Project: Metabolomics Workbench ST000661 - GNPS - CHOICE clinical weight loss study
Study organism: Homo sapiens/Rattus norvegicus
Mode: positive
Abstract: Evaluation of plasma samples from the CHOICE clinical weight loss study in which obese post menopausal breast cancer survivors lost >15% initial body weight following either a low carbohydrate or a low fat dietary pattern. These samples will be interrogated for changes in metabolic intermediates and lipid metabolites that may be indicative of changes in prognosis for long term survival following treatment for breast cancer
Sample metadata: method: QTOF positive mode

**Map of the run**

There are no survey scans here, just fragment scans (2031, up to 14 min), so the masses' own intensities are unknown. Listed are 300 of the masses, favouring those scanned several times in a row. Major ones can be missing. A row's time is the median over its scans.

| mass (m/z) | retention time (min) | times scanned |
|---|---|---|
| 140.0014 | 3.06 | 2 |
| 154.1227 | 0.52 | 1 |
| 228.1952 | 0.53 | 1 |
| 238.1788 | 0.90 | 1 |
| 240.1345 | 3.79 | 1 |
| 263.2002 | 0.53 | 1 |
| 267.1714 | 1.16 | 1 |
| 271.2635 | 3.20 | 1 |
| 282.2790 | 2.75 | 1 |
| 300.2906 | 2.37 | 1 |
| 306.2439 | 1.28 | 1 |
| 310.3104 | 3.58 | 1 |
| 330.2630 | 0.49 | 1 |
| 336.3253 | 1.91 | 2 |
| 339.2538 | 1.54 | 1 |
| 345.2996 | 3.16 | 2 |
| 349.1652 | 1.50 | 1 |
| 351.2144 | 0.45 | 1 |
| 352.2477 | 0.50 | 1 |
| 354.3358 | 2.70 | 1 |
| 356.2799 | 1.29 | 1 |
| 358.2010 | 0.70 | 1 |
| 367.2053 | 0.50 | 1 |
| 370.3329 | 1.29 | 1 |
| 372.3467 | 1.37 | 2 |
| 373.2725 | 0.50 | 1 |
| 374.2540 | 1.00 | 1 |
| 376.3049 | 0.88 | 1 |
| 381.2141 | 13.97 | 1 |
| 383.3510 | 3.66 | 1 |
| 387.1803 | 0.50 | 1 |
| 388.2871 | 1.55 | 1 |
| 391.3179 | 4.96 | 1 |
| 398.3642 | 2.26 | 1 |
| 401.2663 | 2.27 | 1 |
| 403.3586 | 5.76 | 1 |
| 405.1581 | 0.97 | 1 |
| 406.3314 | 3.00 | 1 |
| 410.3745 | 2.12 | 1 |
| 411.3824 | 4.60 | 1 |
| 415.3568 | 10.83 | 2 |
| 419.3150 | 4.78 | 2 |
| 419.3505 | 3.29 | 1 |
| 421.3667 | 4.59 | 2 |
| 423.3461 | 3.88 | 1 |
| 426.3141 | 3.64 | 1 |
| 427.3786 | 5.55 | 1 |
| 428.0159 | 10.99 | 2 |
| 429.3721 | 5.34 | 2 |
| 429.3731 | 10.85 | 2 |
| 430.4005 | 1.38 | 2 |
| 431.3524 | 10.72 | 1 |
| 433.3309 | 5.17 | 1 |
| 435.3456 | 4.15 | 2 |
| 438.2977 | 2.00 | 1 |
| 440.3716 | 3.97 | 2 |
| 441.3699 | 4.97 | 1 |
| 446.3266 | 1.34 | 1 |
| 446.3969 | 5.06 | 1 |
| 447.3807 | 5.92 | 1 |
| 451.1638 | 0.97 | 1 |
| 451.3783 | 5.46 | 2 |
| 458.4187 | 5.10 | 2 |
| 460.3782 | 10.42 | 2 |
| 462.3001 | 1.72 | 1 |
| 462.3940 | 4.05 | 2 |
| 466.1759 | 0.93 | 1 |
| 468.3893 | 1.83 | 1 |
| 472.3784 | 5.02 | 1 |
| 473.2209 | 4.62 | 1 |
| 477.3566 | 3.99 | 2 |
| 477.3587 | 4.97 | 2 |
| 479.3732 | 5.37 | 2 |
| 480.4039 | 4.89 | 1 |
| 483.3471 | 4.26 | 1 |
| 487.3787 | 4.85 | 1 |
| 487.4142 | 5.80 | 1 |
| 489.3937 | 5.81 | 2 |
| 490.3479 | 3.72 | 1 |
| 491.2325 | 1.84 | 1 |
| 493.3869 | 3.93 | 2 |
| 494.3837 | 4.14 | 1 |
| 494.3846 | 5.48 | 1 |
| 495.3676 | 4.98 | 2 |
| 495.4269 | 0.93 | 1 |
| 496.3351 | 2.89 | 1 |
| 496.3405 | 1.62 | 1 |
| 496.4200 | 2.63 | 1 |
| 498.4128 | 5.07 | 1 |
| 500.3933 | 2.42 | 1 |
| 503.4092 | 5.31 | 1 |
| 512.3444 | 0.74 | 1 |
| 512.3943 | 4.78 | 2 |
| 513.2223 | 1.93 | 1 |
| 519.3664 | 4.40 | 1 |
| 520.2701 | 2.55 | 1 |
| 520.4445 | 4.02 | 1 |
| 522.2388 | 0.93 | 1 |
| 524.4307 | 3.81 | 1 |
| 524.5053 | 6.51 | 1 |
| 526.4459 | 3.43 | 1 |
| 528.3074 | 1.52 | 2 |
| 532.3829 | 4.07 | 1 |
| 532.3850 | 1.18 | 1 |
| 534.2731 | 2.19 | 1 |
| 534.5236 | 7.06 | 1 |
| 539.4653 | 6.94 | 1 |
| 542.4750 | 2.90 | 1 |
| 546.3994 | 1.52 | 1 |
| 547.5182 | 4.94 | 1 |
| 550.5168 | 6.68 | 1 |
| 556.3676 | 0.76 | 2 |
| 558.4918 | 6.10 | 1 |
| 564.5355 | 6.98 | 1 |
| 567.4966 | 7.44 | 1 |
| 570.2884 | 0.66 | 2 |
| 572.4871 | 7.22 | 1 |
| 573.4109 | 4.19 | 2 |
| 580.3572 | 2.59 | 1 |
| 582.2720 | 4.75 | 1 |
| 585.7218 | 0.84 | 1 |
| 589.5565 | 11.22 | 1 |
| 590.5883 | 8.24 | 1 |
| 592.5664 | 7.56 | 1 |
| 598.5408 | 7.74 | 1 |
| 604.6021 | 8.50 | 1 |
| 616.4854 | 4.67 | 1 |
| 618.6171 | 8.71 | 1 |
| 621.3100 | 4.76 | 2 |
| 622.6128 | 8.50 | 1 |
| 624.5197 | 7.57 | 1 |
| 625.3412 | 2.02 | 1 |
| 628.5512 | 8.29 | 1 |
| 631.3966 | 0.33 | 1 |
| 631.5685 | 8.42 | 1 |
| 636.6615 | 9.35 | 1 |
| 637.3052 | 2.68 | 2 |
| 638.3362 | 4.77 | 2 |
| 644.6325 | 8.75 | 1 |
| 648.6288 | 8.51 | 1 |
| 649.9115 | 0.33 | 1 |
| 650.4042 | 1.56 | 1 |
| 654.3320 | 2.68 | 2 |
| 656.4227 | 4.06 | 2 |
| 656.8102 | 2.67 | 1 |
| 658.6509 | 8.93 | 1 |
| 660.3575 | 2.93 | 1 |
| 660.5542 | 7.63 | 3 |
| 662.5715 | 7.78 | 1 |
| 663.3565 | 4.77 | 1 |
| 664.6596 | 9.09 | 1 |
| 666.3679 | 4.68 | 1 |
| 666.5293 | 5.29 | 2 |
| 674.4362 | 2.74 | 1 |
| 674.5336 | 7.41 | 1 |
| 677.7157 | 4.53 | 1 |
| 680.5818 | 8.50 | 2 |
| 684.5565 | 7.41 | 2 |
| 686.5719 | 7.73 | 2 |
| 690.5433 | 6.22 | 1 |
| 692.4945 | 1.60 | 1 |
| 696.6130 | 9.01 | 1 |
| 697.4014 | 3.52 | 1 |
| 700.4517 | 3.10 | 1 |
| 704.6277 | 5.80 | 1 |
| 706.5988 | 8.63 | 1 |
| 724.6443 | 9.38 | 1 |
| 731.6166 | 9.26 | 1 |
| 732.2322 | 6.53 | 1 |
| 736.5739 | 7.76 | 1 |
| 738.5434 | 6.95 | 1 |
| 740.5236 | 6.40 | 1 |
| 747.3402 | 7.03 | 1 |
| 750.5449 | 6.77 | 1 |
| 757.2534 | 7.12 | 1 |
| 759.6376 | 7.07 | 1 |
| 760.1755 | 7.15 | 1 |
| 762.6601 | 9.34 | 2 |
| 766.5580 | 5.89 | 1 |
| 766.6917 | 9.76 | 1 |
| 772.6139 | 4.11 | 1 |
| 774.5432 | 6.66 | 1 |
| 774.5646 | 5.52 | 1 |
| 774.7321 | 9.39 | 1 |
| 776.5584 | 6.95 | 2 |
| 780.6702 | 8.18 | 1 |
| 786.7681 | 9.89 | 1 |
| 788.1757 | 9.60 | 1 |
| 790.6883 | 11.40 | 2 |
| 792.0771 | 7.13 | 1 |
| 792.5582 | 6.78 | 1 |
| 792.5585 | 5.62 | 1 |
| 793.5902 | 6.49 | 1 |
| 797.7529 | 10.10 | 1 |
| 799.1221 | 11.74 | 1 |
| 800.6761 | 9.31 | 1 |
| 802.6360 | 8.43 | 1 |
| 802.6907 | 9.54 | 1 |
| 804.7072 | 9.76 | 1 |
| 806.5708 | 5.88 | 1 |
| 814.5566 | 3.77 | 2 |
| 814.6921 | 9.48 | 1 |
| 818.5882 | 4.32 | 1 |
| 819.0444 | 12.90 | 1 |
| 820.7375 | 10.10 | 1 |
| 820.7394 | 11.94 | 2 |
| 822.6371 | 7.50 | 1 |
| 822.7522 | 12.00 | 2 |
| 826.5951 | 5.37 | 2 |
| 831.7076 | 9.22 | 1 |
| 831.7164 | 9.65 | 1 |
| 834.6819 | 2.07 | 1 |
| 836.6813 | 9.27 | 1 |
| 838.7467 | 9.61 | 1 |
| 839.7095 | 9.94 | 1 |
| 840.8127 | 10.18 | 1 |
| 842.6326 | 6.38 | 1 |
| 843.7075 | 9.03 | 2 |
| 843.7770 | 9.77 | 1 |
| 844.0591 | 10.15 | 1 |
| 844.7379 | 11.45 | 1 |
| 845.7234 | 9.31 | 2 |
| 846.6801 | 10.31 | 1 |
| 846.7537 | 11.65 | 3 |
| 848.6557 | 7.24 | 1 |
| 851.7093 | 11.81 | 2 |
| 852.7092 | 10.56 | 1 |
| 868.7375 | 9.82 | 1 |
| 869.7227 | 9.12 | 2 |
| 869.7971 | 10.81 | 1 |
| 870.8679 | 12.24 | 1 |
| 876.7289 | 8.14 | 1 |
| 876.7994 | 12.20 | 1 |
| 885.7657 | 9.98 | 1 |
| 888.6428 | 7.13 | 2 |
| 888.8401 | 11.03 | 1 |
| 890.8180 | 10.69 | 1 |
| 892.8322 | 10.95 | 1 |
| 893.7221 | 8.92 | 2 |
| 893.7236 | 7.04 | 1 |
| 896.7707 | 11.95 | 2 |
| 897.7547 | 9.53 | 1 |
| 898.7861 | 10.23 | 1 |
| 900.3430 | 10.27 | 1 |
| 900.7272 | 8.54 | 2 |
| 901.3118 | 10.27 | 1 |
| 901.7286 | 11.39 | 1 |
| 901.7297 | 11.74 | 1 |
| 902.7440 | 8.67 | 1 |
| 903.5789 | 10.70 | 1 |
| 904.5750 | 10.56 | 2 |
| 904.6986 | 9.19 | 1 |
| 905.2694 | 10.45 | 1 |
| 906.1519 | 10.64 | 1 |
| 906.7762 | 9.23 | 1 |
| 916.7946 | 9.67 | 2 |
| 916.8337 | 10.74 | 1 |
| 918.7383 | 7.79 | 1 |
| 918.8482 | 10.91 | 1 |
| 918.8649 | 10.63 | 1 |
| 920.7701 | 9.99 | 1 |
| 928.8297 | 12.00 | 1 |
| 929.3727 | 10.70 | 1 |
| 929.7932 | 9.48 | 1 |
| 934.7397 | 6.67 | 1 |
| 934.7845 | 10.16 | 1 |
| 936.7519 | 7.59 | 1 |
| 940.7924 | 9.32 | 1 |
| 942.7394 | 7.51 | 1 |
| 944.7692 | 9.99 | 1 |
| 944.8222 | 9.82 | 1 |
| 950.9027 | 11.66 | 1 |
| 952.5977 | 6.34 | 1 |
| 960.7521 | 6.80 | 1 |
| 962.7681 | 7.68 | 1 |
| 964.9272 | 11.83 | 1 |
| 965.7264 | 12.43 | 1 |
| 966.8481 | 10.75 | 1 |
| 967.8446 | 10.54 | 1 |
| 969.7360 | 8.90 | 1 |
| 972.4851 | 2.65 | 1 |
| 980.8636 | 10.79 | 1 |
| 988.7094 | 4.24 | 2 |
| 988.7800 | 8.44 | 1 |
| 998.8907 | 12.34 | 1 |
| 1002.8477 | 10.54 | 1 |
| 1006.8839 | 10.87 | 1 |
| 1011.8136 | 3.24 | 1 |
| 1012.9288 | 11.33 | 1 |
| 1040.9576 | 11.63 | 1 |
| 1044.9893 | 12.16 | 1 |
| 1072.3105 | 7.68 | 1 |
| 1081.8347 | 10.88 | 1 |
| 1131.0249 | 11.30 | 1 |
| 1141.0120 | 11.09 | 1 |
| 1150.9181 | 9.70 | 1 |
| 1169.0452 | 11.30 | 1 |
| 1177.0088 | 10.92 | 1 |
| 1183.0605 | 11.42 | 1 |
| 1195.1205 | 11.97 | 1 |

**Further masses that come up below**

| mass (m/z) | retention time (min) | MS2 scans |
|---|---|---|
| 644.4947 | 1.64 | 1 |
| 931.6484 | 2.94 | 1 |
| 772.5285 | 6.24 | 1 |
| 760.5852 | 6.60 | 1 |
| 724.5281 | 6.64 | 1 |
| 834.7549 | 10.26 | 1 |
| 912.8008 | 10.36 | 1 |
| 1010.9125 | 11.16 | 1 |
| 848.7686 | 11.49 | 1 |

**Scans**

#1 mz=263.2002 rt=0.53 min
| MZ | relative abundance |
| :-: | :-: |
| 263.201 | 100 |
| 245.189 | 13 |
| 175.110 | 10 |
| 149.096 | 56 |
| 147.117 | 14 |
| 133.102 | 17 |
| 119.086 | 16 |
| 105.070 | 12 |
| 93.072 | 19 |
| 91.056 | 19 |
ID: Tentatively the lipid FA 17:3;O (C17H28O3, [M+H-H2O]+). Confidence 0.66.
Fragment ions:
105.070: C8H9+
119.086: C9H11+
133.102: C10H13+
147.117: C11H15+
149.096: C10H13O+
245.189: C17H25O+ (loss of H2O)
263.201: C17H27O2+ (precursor)

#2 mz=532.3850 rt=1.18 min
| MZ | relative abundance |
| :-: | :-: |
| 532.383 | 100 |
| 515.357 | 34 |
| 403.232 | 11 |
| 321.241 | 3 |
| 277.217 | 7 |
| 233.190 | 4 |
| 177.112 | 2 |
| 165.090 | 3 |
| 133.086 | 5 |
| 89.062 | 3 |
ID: [M+NH4]+ of C28H50O8, probably CC(C)(C)CC(C)(C)c1ccc(OCCOCCOCCOCCOCCOCCOCCO)cc1. Confidence 0.73.
Fragment ions:
233.190: C16H25O+ (*CCOc1ccc(C(C)(C)CC(C)(C)C)cc1)
277.217: C18H29O2+ (*CCOCCOc1ccc(C(C)(C)CC(C)(C)C)cc1)
403.232: C20H35O8+ (*c1ccc(OCCOCCOCCOCCOCCOCCOCCO)cc1)
515.357: C28H51O8+ (loss of NH3)
532.383: C28H54NO8+ (precursor)
Chance of each structure for C28H50O8 [M+NH4]+:
CC(C)(C)CC(C)(C)c1ccc(OCCOCCOCCOCCOCCOCCOCCO)cc1: 73%
CCCCCC(C)(C)c1ccc(OCCOCCOCCOCCOCCOCCOCCO)cc1: 3%
something else: 24%

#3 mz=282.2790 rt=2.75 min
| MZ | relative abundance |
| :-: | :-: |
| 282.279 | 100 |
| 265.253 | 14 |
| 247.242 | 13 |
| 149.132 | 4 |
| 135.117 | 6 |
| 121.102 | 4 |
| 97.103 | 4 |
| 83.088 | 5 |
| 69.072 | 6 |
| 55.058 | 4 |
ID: Probably FA 18:1 amide, C18H35NO, as [M+H]+. A better scan would help confirm this. Confidence 0.71.
Fragment ions:
121.102: C9H13+
135.117: C10H15+
149.132: C11H17+
247.242: C18H31+ (loss of H2O + NH3)
265.253: C18H33O+ (loss of NH3)
282.279: C18H36NO+ (precursor)

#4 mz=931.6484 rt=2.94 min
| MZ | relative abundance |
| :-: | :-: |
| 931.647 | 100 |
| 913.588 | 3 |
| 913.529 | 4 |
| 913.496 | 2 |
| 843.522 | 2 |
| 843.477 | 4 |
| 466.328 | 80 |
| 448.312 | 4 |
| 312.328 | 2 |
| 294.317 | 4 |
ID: Tentatively the lipid LPE O-18:1 (C23H48NO6P, [2M+H]+). Another ion of the same compound would help confirm this. Confidence 0.64.
Fragment ions:
294.317: C20H40N+
466.328: C23H49NO6P+
931.647: C46H97N2O12P2+ (precursor)

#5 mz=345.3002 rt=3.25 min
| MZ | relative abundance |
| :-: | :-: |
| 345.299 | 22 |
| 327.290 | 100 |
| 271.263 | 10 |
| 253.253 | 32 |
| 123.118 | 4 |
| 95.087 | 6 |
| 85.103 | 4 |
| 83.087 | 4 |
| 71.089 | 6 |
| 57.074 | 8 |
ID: Probably MG 17:0, C20H40O4, as [M+H]+. A better scan would help confirm this. Confidence 0.73.
Fragment ions:
253.253: C17H33O+ (loss of C3H8O3)
271.263: C17H35O2+ (loss of C3H6O2)
327.290: C20H39O3+ (loss of H2O)
345.299: C20H41O4+ (precursor)

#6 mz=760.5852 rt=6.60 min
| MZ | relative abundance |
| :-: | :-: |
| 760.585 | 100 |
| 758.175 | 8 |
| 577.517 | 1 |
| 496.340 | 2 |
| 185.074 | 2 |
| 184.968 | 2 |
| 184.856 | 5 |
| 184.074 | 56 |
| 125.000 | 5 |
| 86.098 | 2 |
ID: phosphatidylcholine; PC 34:1; C42H82NO8P; [M+H]+. Sum composition; the individual chains are not resolved.
Fragment ions:
125.000: C2H6O4P+
184.074: C5H15NO4P+
760.585: C42H83NO8P+ (precursor)

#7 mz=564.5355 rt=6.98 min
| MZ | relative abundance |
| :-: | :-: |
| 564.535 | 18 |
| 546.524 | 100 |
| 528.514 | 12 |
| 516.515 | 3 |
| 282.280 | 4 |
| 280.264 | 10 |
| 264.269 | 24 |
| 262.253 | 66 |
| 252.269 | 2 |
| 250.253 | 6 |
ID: Tentatively the lipid Cer 36:2;O2 (C36H69NO3, [M+H]+). Confidence 0.58.
Fragment ions:
250.253: C17H32N+
262.253: C18H32N+
264.269: C18H34N+
280.264: C18H34NO+
528.514: C36H66NO+ (loss of 2 H2O)
546.524: C36H68NO2+ (loss of H2O)
564.535: C36H70NO3+ (precursor)

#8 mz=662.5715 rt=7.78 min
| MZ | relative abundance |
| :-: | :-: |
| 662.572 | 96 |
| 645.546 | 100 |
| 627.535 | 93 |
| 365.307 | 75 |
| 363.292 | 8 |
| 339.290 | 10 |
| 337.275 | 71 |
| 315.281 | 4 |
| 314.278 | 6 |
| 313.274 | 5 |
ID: Level 3: DG 18:2_20:2 | C41H72O5 | [M+NH4]+. Chain lengths come from the fragments; sn-positions and double-bond positions are open.
Fragment ions:
313.274: C19H37O3+
337.275: C21H37O3+
339.290: C21H39O3+
365.307: C23H41O3+
627.535: C41H71O4+ (loss of H2O + NH3)
645.546: C41H73O5+ (loss of NH3)
662.572: C41H76NO5+ (precursor)

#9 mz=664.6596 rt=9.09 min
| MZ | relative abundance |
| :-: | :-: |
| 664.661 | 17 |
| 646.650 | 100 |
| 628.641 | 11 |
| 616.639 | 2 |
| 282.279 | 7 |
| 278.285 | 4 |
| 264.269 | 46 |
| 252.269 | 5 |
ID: ceramide; Cer 18:1;O2/25:0; C43H85NO3; [M+H]+. Double-bond positions are not determined.
Fragment ions:
252.269: C17H34N+
264.269: C18H34N+
282.279: C18H36NO+
628.641: C43H82NO+ (loss of 2 H2O)
646.650: C43H84NO2+ (loss of H2O)
664.661: C43H86NO3+ (precursor)

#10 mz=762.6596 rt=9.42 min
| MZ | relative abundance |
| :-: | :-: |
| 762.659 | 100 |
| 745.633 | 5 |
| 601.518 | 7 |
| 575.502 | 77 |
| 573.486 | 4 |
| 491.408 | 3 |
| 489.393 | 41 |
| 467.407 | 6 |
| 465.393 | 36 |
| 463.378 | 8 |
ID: triacylglycerol; TG 44:3; C47H84O6; [M+NH4]+.
Fragment ions:
463.378: C29H51O4+
465.393: C29H53O4+
489.393: C31H53O4+
491.408: C31H55O4+
573.486: C37H65O4+
575.502: C37H67O4+
601.518: C39H69O4+
745.633: C47H85O6+ (loss of NH3)
762.659: C47H88NO6+ (precursor)

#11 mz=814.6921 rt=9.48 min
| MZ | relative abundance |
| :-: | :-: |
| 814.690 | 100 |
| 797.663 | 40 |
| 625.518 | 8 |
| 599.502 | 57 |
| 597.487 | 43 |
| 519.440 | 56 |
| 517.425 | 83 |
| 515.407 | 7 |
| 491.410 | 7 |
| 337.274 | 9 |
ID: Lipid: TG 48:5 (C51H88O6, [M+NH4]+). Only the total of carbons and double bonds is known.
Fragment ions:
337.274: C21H37O3+
491.410: C31H55O4+
517.425: C33H57O4+
519.440: C33H59O4+
597.487: C39H65O4+
599.502: C39H67O4+
625.518: C41H69O4+
797.663: C51H89O6+ (loss of NH3)
814.690: C51H92NO6+ (precursor)

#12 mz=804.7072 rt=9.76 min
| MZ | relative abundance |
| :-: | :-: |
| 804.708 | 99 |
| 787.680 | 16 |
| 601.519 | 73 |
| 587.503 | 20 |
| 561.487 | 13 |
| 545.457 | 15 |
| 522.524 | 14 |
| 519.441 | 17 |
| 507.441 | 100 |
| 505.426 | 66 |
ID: Level 3: TG 47:3 | C50H90O6 | [M+NH4]+. Only the total of carbons and double bonds is known.
Fragment ions:
505.426: C32H57O4+
507.441: C32H59O4+
519.441: C33H59O4+
522.524: C34H68NO2+
545.457: C35H61O4+
561.487: C36H65O4+
587.503: C38H67O4+
601.519: C39H69O4+
787.680: C50H91O6+ (loss of NH3)
804.708: C50H94NO6+ (precursor)

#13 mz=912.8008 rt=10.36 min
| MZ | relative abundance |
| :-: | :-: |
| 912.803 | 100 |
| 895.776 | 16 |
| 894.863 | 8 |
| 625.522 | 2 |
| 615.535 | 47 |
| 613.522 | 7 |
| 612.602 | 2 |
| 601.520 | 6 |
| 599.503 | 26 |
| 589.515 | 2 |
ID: Lipid: TG 55:5 (C58H102O6, [M+NH4]+).
Fragment ions:
599.503: C39H67O4+
601.520: C39H69O4+
613.522: C40H69O4+
615.535: C40H71O4+
625.522: C41H69O4+
895.776: C58H103O6+ (loss of NH3)
912.803: C58H106NO6+ (precursor)

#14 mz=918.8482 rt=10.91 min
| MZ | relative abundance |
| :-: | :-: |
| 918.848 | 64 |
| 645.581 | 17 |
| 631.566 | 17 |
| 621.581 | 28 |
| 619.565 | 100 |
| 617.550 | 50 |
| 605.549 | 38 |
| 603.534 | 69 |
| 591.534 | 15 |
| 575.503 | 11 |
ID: Lipid: TG 55:2 (C58H108O6, [M+NH4]+).
Fragment ions:
575.503: C37H67O4+
591.534: C38H71O4+
603.534: C39H71O4+
605.549: C39H73O4+
617.550: C40H73O4+
619.565: C40H75O4+
621.581: C40H77O4+
631.566: C41H75O4+
645.581: C42H77O4+
918.848: C58H112NO6+ (precursor)

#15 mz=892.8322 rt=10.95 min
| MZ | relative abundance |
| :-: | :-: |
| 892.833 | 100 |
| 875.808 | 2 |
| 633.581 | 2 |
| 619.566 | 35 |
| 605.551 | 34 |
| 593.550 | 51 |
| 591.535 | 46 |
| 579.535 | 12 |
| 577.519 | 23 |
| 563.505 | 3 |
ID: [M+NH4]+ of TG 53:1, C56H106O6 (rule-based lipid annotation).
Fragment ions:
563.505: C36H67O4+
577.519: C37H69O4+
579.535: C37H71O4+
591.535: C38H71O4+
593.550: C38H73O4+
605.551: C39H73O4+
619.566: C40H75O4+
633.581: C41H77O4+
892.833: C56H110NO6+ (precursor)

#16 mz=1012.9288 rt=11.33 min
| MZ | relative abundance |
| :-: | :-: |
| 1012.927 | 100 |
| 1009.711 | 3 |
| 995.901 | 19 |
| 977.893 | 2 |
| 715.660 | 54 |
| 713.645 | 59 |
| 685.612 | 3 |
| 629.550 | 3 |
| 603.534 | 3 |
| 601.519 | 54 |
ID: triacylglycerol; TG 62:4; C65H118O6; [M+NH4]+.
Fragment ions:
601.519: C39H69O4+
603.534: C39H71O4+
629.550: C41H73O4+
685.612: C45H81O4+
713.645: C47H85O4+
715.660: C47H87O4+
995.901: C65H119O6+ (loss of NH3)
1012.927: C65H122NO6+ (precursor)

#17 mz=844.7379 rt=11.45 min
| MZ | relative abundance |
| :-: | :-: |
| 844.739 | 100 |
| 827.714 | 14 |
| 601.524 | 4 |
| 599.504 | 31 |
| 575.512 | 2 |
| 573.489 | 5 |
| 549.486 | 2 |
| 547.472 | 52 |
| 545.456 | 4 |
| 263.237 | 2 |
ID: Level 3: TG 50:4 | C53H94O6 | [M+NH4]+.
Fragment ions:
545.456: C35H61O4+
547.472: C35H63O4+
549.486: C35H65O4+
573.489: C37H65O4+
599.504: C39H67O4+
827.714: C53H95O6+ (loss of NH3)
844.739: C53H98NO6+ (precursor)

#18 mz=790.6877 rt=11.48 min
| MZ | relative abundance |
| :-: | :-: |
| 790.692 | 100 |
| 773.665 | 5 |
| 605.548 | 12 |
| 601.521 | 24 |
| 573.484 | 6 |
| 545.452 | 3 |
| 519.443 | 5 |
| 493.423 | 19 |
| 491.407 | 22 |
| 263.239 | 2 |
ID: triacylglycerol; TG 46:3; C49H88O6; [M+NH4]+.
Fragment ions:
263.239: C18H31O+
493.423: C31H57O4+
519.443: C33H59O4+
601.521: C39H69O4+
605.548: C39H73O4+
773.665: C49H89O6+ (loss of NH3)
790.692: C49H92NO6+ (precursor)

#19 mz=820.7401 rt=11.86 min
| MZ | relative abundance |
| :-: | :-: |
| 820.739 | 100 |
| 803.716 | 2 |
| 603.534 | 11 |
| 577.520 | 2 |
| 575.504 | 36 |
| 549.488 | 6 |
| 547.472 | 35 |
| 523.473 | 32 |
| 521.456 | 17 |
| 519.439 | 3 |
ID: [M+NH4]+ of TG 48:2, C51H94O6 (rule-based lipid annotation). Only the total of carbons and double bonds is known.
Fragment ions:
519.439: C33H59O4+
521.456: C33H61O4+
523.473: C33H63O4+
547.472: C35H63O4+
549.488: C35H65O4+
575.504: C37H67O4+
577.520: C37H69O4+
603.534: C39H71O4+
803.716: C51H95O6+ (loss of NH3)
820.739: C51H98NO6+ (precursor)

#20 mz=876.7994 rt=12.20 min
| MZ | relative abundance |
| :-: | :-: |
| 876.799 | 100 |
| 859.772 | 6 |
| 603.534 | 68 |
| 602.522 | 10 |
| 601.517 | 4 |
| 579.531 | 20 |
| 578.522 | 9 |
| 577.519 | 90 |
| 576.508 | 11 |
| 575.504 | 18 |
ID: [M+NH4]+ of TG 52:2, C55H102O6 (rule-based lipid annotation). Only the total of carbons and double bonds is known.
Fragment ions:
575.504: C37H67O4+
577.519: C37H69O4+
603.534: C39H71O4+
859.772: C55H103O6+ (loss of NH3)
876.799: C55H106NO6+ (precursor)

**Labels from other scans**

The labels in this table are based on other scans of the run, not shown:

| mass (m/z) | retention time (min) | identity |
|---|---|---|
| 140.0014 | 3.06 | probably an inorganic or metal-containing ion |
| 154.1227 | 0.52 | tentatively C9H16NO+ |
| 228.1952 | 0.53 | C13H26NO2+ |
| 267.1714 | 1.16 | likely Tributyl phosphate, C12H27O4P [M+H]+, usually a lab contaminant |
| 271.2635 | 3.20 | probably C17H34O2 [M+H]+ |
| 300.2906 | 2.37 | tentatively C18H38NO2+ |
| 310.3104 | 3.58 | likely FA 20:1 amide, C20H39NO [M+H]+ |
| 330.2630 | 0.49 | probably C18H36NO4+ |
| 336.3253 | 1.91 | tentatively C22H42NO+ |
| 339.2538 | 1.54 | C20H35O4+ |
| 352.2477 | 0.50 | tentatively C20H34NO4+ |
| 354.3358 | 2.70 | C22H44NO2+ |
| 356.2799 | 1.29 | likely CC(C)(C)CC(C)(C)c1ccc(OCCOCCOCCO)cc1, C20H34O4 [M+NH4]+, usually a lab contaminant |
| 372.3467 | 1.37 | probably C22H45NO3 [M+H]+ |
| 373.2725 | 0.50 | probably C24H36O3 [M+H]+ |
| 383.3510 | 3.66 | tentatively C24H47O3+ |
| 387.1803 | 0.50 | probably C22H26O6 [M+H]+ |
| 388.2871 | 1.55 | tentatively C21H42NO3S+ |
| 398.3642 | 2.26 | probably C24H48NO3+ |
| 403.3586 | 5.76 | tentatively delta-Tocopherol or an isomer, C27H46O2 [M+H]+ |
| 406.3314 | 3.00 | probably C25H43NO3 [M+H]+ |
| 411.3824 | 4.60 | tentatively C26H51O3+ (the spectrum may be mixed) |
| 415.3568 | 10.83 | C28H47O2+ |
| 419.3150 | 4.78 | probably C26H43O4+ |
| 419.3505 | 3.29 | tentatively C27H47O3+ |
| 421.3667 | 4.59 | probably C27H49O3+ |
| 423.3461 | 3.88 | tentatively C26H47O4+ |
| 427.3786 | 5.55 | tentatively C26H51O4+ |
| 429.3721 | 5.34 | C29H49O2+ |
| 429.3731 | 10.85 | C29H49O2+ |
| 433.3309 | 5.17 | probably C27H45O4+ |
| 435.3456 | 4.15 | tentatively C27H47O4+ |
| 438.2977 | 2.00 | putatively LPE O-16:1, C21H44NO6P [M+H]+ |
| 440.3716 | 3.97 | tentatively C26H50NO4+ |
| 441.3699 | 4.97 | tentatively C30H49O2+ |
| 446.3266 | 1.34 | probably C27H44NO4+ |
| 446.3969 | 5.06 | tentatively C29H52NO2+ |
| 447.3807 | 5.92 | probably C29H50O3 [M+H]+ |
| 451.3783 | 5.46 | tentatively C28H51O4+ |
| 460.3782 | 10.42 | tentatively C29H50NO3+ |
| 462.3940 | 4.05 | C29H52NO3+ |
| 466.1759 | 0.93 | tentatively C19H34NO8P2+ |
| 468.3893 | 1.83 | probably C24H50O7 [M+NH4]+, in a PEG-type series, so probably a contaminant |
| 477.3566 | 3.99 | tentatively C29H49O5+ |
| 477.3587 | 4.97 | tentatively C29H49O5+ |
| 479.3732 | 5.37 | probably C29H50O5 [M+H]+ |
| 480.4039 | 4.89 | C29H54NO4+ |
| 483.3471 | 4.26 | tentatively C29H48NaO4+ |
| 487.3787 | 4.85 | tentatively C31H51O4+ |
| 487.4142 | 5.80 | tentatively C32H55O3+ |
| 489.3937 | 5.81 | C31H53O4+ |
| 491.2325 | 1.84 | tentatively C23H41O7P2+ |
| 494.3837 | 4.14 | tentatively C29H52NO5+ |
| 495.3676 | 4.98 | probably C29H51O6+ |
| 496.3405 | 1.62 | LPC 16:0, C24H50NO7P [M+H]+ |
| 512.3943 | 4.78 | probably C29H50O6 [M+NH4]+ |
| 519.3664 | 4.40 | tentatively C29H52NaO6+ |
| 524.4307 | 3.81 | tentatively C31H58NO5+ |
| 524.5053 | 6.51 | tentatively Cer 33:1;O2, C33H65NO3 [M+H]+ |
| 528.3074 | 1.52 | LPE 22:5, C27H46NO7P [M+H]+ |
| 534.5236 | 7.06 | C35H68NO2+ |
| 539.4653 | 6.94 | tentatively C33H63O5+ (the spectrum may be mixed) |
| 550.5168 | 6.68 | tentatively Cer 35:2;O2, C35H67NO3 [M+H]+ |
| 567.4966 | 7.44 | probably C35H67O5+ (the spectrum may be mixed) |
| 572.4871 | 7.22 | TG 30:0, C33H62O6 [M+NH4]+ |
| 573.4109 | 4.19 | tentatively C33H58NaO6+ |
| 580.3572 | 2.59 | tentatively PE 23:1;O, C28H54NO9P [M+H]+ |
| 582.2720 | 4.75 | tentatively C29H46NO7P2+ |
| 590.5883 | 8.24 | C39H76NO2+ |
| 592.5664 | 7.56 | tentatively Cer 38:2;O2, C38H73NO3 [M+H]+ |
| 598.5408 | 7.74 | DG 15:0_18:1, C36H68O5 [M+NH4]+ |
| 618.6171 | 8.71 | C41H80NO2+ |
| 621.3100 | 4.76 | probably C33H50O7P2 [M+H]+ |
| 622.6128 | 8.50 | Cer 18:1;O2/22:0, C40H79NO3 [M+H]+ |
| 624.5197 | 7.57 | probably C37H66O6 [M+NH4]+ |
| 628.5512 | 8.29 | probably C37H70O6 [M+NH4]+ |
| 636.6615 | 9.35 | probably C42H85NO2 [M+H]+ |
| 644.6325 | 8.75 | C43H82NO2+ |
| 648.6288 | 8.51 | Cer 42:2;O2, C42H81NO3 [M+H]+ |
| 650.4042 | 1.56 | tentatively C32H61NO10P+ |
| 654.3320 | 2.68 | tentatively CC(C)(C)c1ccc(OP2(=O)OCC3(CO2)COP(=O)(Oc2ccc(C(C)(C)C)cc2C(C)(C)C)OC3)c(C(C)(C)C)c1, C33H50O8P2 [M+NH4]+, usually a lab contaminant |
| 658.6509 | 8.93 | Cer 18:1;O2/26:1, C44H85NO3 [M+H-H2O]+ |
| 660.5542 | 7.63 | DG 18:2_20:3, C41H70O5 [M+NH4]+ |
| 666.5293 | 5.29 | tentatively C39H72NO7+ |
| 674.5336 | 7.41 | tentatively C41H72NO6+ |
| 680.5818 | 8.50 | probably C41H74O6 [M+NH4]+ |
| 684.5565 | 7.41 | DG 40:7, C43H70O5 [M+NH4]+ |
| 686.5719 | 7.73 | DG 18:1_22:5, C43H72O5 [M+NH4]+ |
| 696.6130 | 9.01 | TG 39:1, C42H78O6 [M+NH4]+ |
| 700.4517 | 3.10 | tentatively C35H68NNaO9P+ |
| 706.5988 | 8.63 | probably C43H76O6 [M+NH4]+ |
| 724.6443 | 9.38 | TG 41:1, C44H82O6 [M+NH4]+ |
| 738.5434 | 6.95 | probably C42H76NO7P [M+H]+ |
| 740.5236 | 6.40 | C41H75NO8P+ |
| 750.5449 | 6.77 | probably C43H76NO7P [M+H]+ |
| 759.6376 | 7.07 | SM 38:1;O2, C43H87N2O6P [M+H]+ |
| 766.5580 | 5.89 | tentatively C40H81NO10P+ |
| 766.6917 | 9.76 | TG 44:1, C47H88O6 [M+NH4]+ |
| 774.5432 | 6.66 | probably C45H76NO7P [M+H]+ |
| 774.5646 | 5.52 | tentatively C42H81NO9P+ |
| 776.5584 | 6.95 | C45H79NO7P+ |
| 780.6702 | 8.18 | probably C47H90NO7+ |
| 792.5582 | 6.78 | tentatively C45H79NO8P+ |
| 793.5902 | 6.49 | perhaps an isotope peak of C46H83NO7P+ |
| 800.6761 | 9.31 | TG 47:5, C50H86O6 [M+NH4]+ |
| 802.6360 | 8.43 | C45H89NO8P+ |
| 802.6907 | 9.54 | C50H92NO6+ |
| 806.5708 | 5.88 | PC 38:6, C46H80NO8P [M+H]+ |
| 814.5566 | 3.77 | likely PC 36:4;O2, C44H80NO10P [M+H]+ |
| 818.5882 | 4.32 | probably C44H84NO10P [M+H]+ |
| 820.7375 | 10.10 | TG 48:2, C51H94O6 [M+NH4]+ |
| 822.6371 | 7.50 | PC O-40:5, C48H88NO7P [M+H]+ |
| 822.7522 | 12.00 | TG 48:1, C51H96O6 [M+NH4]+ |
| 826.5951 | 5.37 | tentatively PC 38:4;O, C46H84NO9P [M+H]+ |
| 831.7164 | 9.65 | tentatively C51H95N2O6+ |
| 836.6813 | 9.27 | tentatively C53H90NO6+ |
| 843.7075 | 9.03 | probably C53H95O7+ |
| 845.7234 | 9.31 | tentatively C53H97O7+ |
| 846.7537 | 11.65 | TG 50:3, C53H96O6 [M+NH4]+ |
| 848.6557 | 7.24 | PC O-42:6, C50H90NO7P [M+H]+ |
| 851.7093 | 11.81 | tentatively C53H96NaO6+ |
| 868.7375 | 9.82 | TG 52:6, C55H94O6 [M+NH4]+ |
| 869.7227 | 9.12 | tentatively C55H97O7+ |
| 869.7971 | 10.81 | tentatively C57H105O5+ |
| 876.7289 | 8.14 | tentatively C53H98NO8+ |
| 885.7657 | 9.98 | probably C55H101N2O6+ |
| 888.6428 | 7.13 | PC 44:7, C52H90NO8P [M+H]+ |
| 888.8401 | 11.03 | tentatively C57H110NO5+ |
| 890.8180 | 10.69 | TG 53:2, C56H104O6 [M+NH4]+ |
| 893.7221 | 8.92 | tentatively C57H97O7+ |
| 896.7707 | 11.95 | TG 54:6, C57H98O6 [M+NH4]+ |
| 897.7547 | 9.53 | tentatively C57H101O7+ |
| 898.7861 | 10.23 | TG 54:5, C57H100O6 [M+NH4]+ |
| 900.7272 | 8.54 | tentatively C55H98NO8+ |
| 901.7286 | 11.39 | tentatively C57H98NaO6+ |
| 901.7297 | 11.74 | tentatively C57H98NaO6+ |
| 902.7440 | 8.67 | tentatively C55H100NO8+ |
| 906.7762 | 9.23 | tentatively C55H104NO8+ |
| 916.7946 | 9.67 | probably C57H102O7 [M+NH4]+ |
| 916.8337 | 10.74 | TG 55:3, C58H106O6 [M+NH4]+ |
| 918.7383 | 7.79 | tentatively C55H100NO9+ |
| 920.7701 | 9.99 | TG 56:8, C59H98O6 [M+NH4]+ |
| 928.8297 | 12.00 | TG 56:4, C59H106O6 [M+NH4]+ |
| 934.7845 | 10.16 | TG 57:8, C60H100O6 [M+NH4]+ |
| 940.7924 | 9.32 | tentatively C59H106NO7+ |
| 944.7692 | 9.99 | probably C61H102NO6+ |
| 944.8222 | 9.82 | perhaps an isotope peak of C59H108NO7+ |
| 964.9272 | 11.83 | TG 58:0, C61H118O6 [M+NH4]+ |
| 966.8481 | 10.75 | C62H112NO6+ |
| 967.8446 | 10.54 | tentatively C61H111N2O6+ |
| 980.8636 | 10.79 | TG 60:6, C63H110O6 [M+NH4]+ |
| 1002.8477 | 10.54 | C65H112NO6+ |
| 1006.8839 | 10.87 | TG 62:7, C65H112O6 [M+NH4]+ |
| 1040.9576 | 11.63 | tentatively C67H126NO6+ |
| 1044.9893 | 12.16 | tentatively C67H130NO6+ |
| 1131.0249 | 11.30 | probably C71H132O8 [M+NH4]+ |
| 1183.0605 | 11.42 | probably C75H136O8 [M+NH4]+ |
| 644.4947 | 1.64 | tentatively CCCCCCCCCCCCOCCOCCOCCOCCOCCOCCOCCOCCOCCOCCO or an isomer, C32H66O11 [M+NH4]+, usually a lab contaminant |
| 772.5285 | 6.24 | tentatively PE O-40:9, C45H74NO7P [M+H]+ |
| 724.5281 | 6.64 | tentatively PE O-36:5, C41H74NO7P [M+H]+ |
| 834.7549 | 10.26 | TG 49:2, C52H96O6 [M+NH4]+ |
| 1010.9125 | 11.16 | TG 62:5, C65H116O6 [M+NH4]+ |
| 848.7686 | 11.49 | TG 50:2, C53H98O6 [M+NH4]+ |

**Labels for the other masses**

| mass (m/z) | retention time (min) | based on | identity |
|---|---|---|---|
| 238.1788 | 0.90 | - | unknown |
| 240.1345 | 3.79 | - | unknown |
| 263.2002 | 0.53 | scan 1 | tentatively FA 17:3;O, C17H28O3 [M+H-H2O]+ |
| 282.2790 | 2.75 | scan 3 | likely FA 18:1 amide, C18H35NO [M+H]+, usually a lab contaminant |
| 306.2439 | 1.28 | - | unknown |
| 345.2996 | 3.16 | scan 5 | likely MG 17:0, C20H40O4 [M+H]+ |
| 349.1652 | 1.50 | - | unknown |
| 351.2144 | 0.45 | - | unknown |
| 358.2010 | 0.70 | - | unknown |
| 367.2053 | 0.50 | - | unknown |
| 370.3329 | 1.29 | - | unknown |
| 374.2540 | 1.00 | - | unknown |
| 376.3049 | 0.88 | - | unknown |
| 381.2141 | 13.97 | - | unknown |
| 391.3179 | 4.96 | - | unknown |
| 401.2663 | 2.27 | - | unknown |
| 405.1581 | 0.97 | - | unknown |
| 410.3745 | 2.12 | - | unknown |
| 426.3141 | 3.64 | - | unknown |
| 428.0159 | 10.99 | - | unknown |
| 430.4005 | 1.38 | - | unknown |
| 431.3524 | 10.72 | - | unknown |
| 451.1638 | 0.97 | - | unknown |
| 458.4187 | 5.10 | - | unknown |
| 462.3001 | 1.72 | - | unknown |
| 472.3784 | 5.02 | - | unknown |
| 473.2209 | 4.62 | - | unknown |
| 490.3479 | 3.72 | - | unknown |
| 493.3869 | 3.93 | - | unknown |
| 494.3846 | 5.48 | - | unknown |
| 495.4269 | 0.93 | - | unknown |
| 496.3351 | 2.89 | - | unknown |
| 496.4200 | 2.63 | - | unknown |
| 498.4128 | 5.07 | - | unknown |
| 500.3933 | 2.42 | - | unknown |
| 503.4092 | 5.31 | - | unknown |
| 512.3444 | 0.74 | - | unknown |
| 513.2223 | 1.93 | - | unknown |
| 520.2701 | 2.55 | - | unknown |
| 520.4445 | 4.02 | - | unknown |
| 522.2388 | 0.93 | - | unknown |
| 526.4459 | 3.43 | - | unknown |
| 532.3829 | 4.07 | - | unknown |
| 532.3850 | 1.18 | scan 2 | likely CC(C)(C)CC(C)(C)c1ccc(OCCOCCOCCOCCOCCOCCOCCO)cc1, C28H50O8 [M+NH4]+, usually a lab contaminant |
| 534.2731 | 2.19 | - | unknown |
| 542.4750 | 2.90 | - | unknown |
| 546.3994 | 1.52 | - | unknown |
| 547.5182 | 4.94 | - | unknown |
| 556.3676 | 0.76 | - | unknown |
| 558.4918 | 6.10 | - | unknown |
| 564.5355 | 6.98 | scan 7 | tentatively Cer 36:2;O2, C36H69NO3 [M+H]+ |
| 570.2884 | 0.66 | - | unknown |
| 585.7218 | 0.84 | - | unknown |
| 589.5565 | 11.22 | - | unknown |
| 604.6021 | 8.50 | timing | probably [M+H-H2O]+ of the molecule that gives 622.6128 (Cer 18:1;O2/22:0) |
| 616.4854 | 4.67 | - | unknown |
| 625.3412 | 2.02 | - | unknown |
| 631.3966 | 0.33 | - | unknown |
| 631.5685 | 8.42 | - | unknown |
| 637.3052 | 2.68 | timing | probably [M+H]+ of the molecule that gives 654.3320 (C33H50O8P2), usually a lab contaminant |
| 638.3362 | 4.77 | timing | probably [M+NH4]+ of the molecule that gives 621.3100 (C33H50O7P2) |
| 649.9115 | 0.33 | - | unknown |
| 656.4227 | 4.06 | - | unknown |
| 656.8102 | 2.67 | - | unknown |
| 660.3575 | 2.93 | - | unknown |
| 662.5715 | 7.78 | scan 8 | DG 18:2_20:2, C41H72O5 [M+NH4]+ |
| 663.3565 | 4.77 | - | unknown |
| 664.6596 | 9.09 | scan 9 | Cer 18:1;O2/25:0, C43H85NO3 [M+H]+ |
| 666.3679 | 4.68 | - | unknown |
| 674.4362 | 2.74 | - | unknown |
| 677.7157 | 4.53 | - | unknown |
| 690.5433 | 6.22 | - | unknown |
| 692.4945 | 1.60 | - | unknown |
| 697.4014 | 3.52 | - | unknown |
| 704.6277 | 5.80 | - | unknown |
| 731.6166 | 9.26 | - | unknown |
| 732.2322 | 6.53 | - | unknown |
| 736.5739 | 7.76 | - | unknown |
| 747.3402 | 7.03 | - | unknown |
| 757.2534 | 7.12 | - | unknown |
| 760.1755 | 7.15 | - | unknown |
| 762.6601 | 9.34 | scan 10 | TG 44:3, C47H84O6 [M+NH4]+ |
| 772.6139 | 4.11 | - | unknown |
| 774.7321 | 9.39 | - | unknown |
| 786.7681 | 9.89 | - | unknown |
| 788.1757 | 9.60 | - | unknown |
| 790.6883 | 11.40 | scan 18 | TG 46:3, C49H88O6 [M+NH4]+ |
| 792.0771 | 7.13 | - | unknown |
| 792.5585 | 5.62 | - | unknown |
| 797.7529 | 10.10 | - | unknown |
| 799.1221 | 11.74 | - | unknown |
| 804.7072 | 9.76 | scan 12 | TG 47:3, C50H90O6 [M+NH4]+ |
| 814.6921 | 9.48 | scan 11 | TG 48:5, C51H88O6 [M+NH4]+ |
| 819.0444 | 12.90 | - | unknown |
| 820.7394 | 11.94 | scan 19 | TG 48:2, C51H94O6 [M+NH4]+ |
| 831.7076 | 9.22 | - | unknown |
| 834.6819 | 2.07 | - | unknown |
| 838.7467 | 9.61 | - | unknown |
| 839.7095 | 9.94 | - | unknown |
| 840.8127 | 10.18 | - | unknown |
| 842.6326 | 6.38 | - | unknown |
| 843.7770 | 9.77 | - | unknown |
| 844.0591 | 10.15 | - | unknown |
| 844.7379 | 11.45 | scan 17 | TG 50:4, C53H94O6 [M+NH4]+ |
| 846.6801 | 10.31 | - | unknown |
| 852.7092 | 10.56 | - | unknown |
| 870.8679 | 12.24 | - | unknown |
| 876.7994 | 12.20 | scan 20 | TG 52:2, C55H102O6 [M+NH4]+ |
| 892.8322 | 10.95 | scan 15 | TG 53:1, C56H106O6 [M+NH4]+ |
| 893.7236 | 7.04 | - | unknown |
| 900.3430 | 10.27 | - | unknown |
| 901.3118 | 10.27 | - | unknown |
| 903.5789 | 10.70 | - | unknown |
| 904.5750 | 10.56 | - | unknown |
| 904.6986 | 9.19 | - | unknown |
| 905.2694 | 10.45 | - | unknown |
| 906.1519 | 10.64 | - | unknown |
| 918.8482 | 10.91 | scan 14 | TG 55:2, C58H108O6 [M+NH4]+ |
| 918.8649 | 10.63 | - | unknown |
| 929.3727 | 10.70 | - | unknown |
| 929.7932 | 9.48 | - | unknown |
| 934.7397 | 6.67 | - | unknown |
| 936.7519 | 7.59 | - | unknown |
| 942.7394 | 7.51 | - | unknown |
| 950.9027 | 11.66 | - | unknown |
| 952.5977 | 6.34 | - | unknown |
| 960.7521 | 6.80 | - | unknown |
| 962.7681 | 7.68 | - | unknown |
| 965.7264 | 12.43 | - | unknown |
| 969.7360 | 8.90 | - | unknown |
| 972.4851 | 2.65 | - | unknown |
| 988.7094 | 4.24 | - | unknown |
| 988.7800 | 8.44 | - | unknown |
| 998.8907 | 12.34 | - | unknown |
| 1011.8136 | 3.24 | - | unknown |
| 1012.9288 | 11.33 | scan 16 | TG 62:4, C65H118O6 [M+NH4]+ |
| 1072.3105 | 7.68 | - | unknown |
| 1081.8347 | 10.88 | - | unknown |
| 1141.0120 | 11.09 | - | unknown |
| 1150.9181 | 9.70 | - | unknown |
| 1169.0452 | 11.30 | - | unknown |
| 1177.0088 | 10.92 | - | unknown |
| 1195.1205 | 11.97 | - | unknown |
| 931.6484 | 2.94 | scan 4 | tentatively LPE O-18:1, C23H48NO6P [2M+H]+ |
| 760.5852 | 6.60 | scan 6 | PC 34:1, C42H82NO8P [M+H]+ |
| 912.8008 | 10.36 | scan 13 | TG 55:5, C58H102O6 [M+NH4]+ |

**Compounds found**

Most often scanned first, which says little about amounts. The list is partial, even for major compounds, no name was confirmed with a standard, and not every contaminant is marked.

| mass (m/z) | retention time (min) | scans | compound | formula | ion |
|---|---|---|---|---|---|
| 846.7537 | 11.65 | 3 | TG 50:3 | C53H96O6 | [M+NH4]+ |
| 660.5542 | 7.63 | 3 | DG 18:2_20:3 | C41H70O5 | [M+NH4]+ |
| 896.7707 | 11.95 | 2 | TG 54:6 | C57H98O6 | [M+NH4]+ |
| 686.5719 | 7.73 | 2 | DG 18:1_22:5 | C43H72O5 | [M+NH4]+ |
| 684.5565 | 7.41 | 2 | DG 40:7 | C43H70O5 | [M+NH4]+ |
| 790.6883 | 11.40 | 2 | TG 46:3 | C49H88O6 | [M+NH4]+ |
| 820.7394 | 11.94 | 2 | TG 48:2 | C51H94O6 | [M+NH4]+ |
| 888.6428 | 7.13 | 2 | PC 44:7 | C52H90NO8P | [M+H]+ |
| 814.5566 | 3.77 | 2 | likely PC 36:4;O2 | C44H80NO10P | [M+H]+ |
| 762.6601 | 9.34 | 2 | TG 44:3 | C47H84O6 | [M+NH4]+ |
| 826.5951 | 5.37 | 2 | tentatively PC 38:4;O | C46H84NO9P | [M+H]+ |
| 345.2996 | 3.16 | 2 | likely MG 17:0 | C20H40O4 | [M+H]+ |
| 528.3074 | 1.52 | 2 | LPE 22:5 | C27H46NO7P | [M+H]+ |
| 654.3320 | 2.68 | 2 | tentatively CC(C)(C)c1ccc(OP2(=O)OCC3(CO2)COP(=O)(Oc2ccc(C(C)(C)C)cc2C(C)(C)C)OC3)c(C(C)(C)C)c1, usually a lab contaminant | C33H50O8P2 | [M+NH4]+ |
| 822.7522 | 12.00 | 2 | TG 48:1 | C51H96O6 | [M+NH4]+ |
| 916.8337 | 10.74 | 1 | TG 55:3 | C58H106O6 | [M+NH4]+ |
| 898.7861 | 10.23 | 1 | TG 54:5 | C57H100O6 | [M+NH4]+ |
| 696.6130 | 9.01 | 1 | TG 39:1 | C42H78O6 | [M+NH4]+ |
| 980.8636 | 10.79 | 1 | TG 60:6 | C63H110O6 | [M+NH4]+ |
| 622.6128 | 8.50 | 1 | Cer 18:1;O2/22:0 | C40H79NO3 | [M+H]+ |
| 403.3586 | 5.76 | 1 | tentatively delta-Tocopherol or an isomer | C27H46O2 | [M+H]+ |
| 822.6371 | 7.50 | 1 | PC O-40:5 | C48H88NO7P | [M+H]+ |
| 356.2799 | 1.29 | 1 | likely CC(C)(C)CC(C)(C)c1ccc(OCCOCCOCCO)cc1, usually a lab contaminant | C20H34O4 | [M+NH4]+ |
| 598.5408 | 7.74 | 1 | DG 15:0_18:1 | C36H68O5 | [M+NH4]+ |
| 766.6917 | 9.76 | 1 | TG 44:1 | C47H88O6 | [M+NH4]+ |
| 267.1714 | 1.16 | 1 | likely Tributyl phosphate, usually a lab contaminant | C12H27O4P | [M+H]+ |
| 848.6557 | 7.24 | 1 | PC O-42:6 | C50H90NO7P | [M+H]+ |
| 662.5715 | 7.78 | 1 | DG 18:2_20:2 | C41H72O5 | [M+NH4]+ |
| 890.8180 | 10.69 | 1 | TG 53:2 | C56H104O6 | [M+NH4]+ |
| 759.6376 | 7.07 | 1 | SM 38:1;O2 | C43H87N2O6P | [M+H]+ |
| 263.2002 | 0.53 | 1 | tentatively FA 17:3;O | C17H28O3 | [M+H-H2O]+ |
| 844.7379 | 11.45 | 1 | TG 50:4 | C53H94O6 | [M+NH4]+ |
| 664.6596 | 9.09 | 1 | Cer 18:1;O2/25:0 | C43H85NO3 | [M+H]+ |
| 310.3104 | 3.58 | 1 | likely FA 20:1 amide | C20H39NO | [M+H]+ |
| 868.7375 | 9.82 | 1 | TG 52:6 | C55H94O6 | [M+NH4]+ |
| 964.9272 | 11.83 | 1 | TG 58:0 | C61H118O6 | [M+NH4]+ |
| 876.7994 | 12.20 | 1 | TG 52:2 | C55H102O6 | [M+NH4]+ |
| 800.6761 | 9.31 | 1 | TG 47:5 | C50H86O6 | [M+NH4]+ |
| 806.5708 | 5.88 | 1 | PC 38:6 | C46H80NO8P | [M+H]+ |
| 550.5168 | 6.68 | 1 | tentatively Cer 35:2;O2 | C35H67NO3 | [M+H]+ |
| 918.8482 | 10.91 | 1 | TG 55:2 | C58H108O6 | [M+NH4]+ |
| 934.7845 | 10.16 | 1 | TG 57:8 | C60H100O6 | [M+NH4]+ |
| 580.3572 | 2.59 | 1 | tentatively PE 23:1;O | C28H54NO9P | [M+H]+ |
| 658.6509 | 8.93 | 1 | Cer 18:1;O2/26:1 | C44H85NO3 | [M+H-H2O]+ |
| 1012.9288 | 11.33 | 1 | TG 62:4 | C65H118O6 | [M+NH4]+ |
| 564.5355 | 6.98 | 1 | tentatively Cer 36:2;O2 | C36H69NO3 | [M+H]+ |
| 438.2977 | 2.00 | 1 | putatively LPE O-16:1 | C21H44NO6P | [M+H]+ |
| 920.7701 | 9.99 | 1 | TG 56:8 | C59H98O6 | [M+NH4]+ |
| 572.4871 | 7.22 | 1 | TG 30:0 | C33H62O6 | [M+NH4]+ |
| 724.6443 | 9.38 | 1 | TG 41:1 | C44H82O6 | [M+NH4]+ |
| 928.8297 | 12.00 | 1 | TG 56:4 | C59H106O6 | [M+NH4]+ |
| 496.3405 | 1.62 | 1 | LPC 16:0 | C24H50NO7P | [M+H]+ |
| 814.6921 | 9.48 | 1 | TG 48:5 | C51H88O6 | [M+NH4]+ |
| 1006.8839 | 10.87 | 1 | TG 62:7 | C65H112O6 | [M+NH4]+ |
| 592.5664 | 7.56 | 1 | tentatively Cer 38:2;O2 | C38H73NO3 | [M+H]+ |
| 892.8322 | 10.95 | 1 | TG 53:1 | C56H106O6 | [M+NH4]+ |
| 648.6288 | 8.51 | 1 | Cer 42:2;O2 | C42H81NO3 | [M+H]+ |
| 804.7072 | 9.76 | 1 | TG 47:3 | C50H90O6 | [M+NH4]+ |
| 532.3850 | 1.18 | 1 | likely CC(C)(C)CC(C)(C)c1ccc(OCCOCCOCCOCCOCCOCCOCCO)cc1, usually a lab contaminant | C28H50O8 | [M+NH4]+ |
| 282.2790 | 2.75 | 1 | likely FA 18:1 amide, usually a lab contaminant | C18H35NO | [M+H]+ |
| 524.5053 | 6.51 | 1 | tentatively Cer 33:1;O2 | C33H65NO3 | [M+H]+ |
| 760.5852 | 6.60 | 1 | PC 34:1 | C42H82NO8P | [M+H]+ |
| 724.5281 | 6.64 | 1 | tentatively PE O-36:5 | C41H74NO7P | [M+H]+ |
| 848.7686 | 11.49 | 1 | TG 50:2 | C53H98O6 | [M+NH4]+ |
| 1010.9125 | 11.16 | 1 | TG 62:5 | C65H116O6 | [M+NH4]+ |
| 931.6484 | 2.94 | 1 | tentatively LPE O-18:1 | C23H48NO6P | [2M+H]+ |
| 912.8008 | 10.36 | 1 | TG 55:5 | C58H102O6 | [M+NH4]+ |
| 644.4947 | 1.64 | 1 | tentatively CCCCCCCCCCCCOCCOCCOCCOCCOCCOCCOCCOCCOCCOCCO or an isomer, usually a lab contaminant | C32H66O11 | [M+NH4]+ |
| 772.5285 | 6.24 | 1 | tentatively PE O-40:9 | C45H74NO7P | [M+H]+ |
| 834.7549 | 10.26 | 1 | TG 49:2 | C52H96O6 | [M+NH4]+ |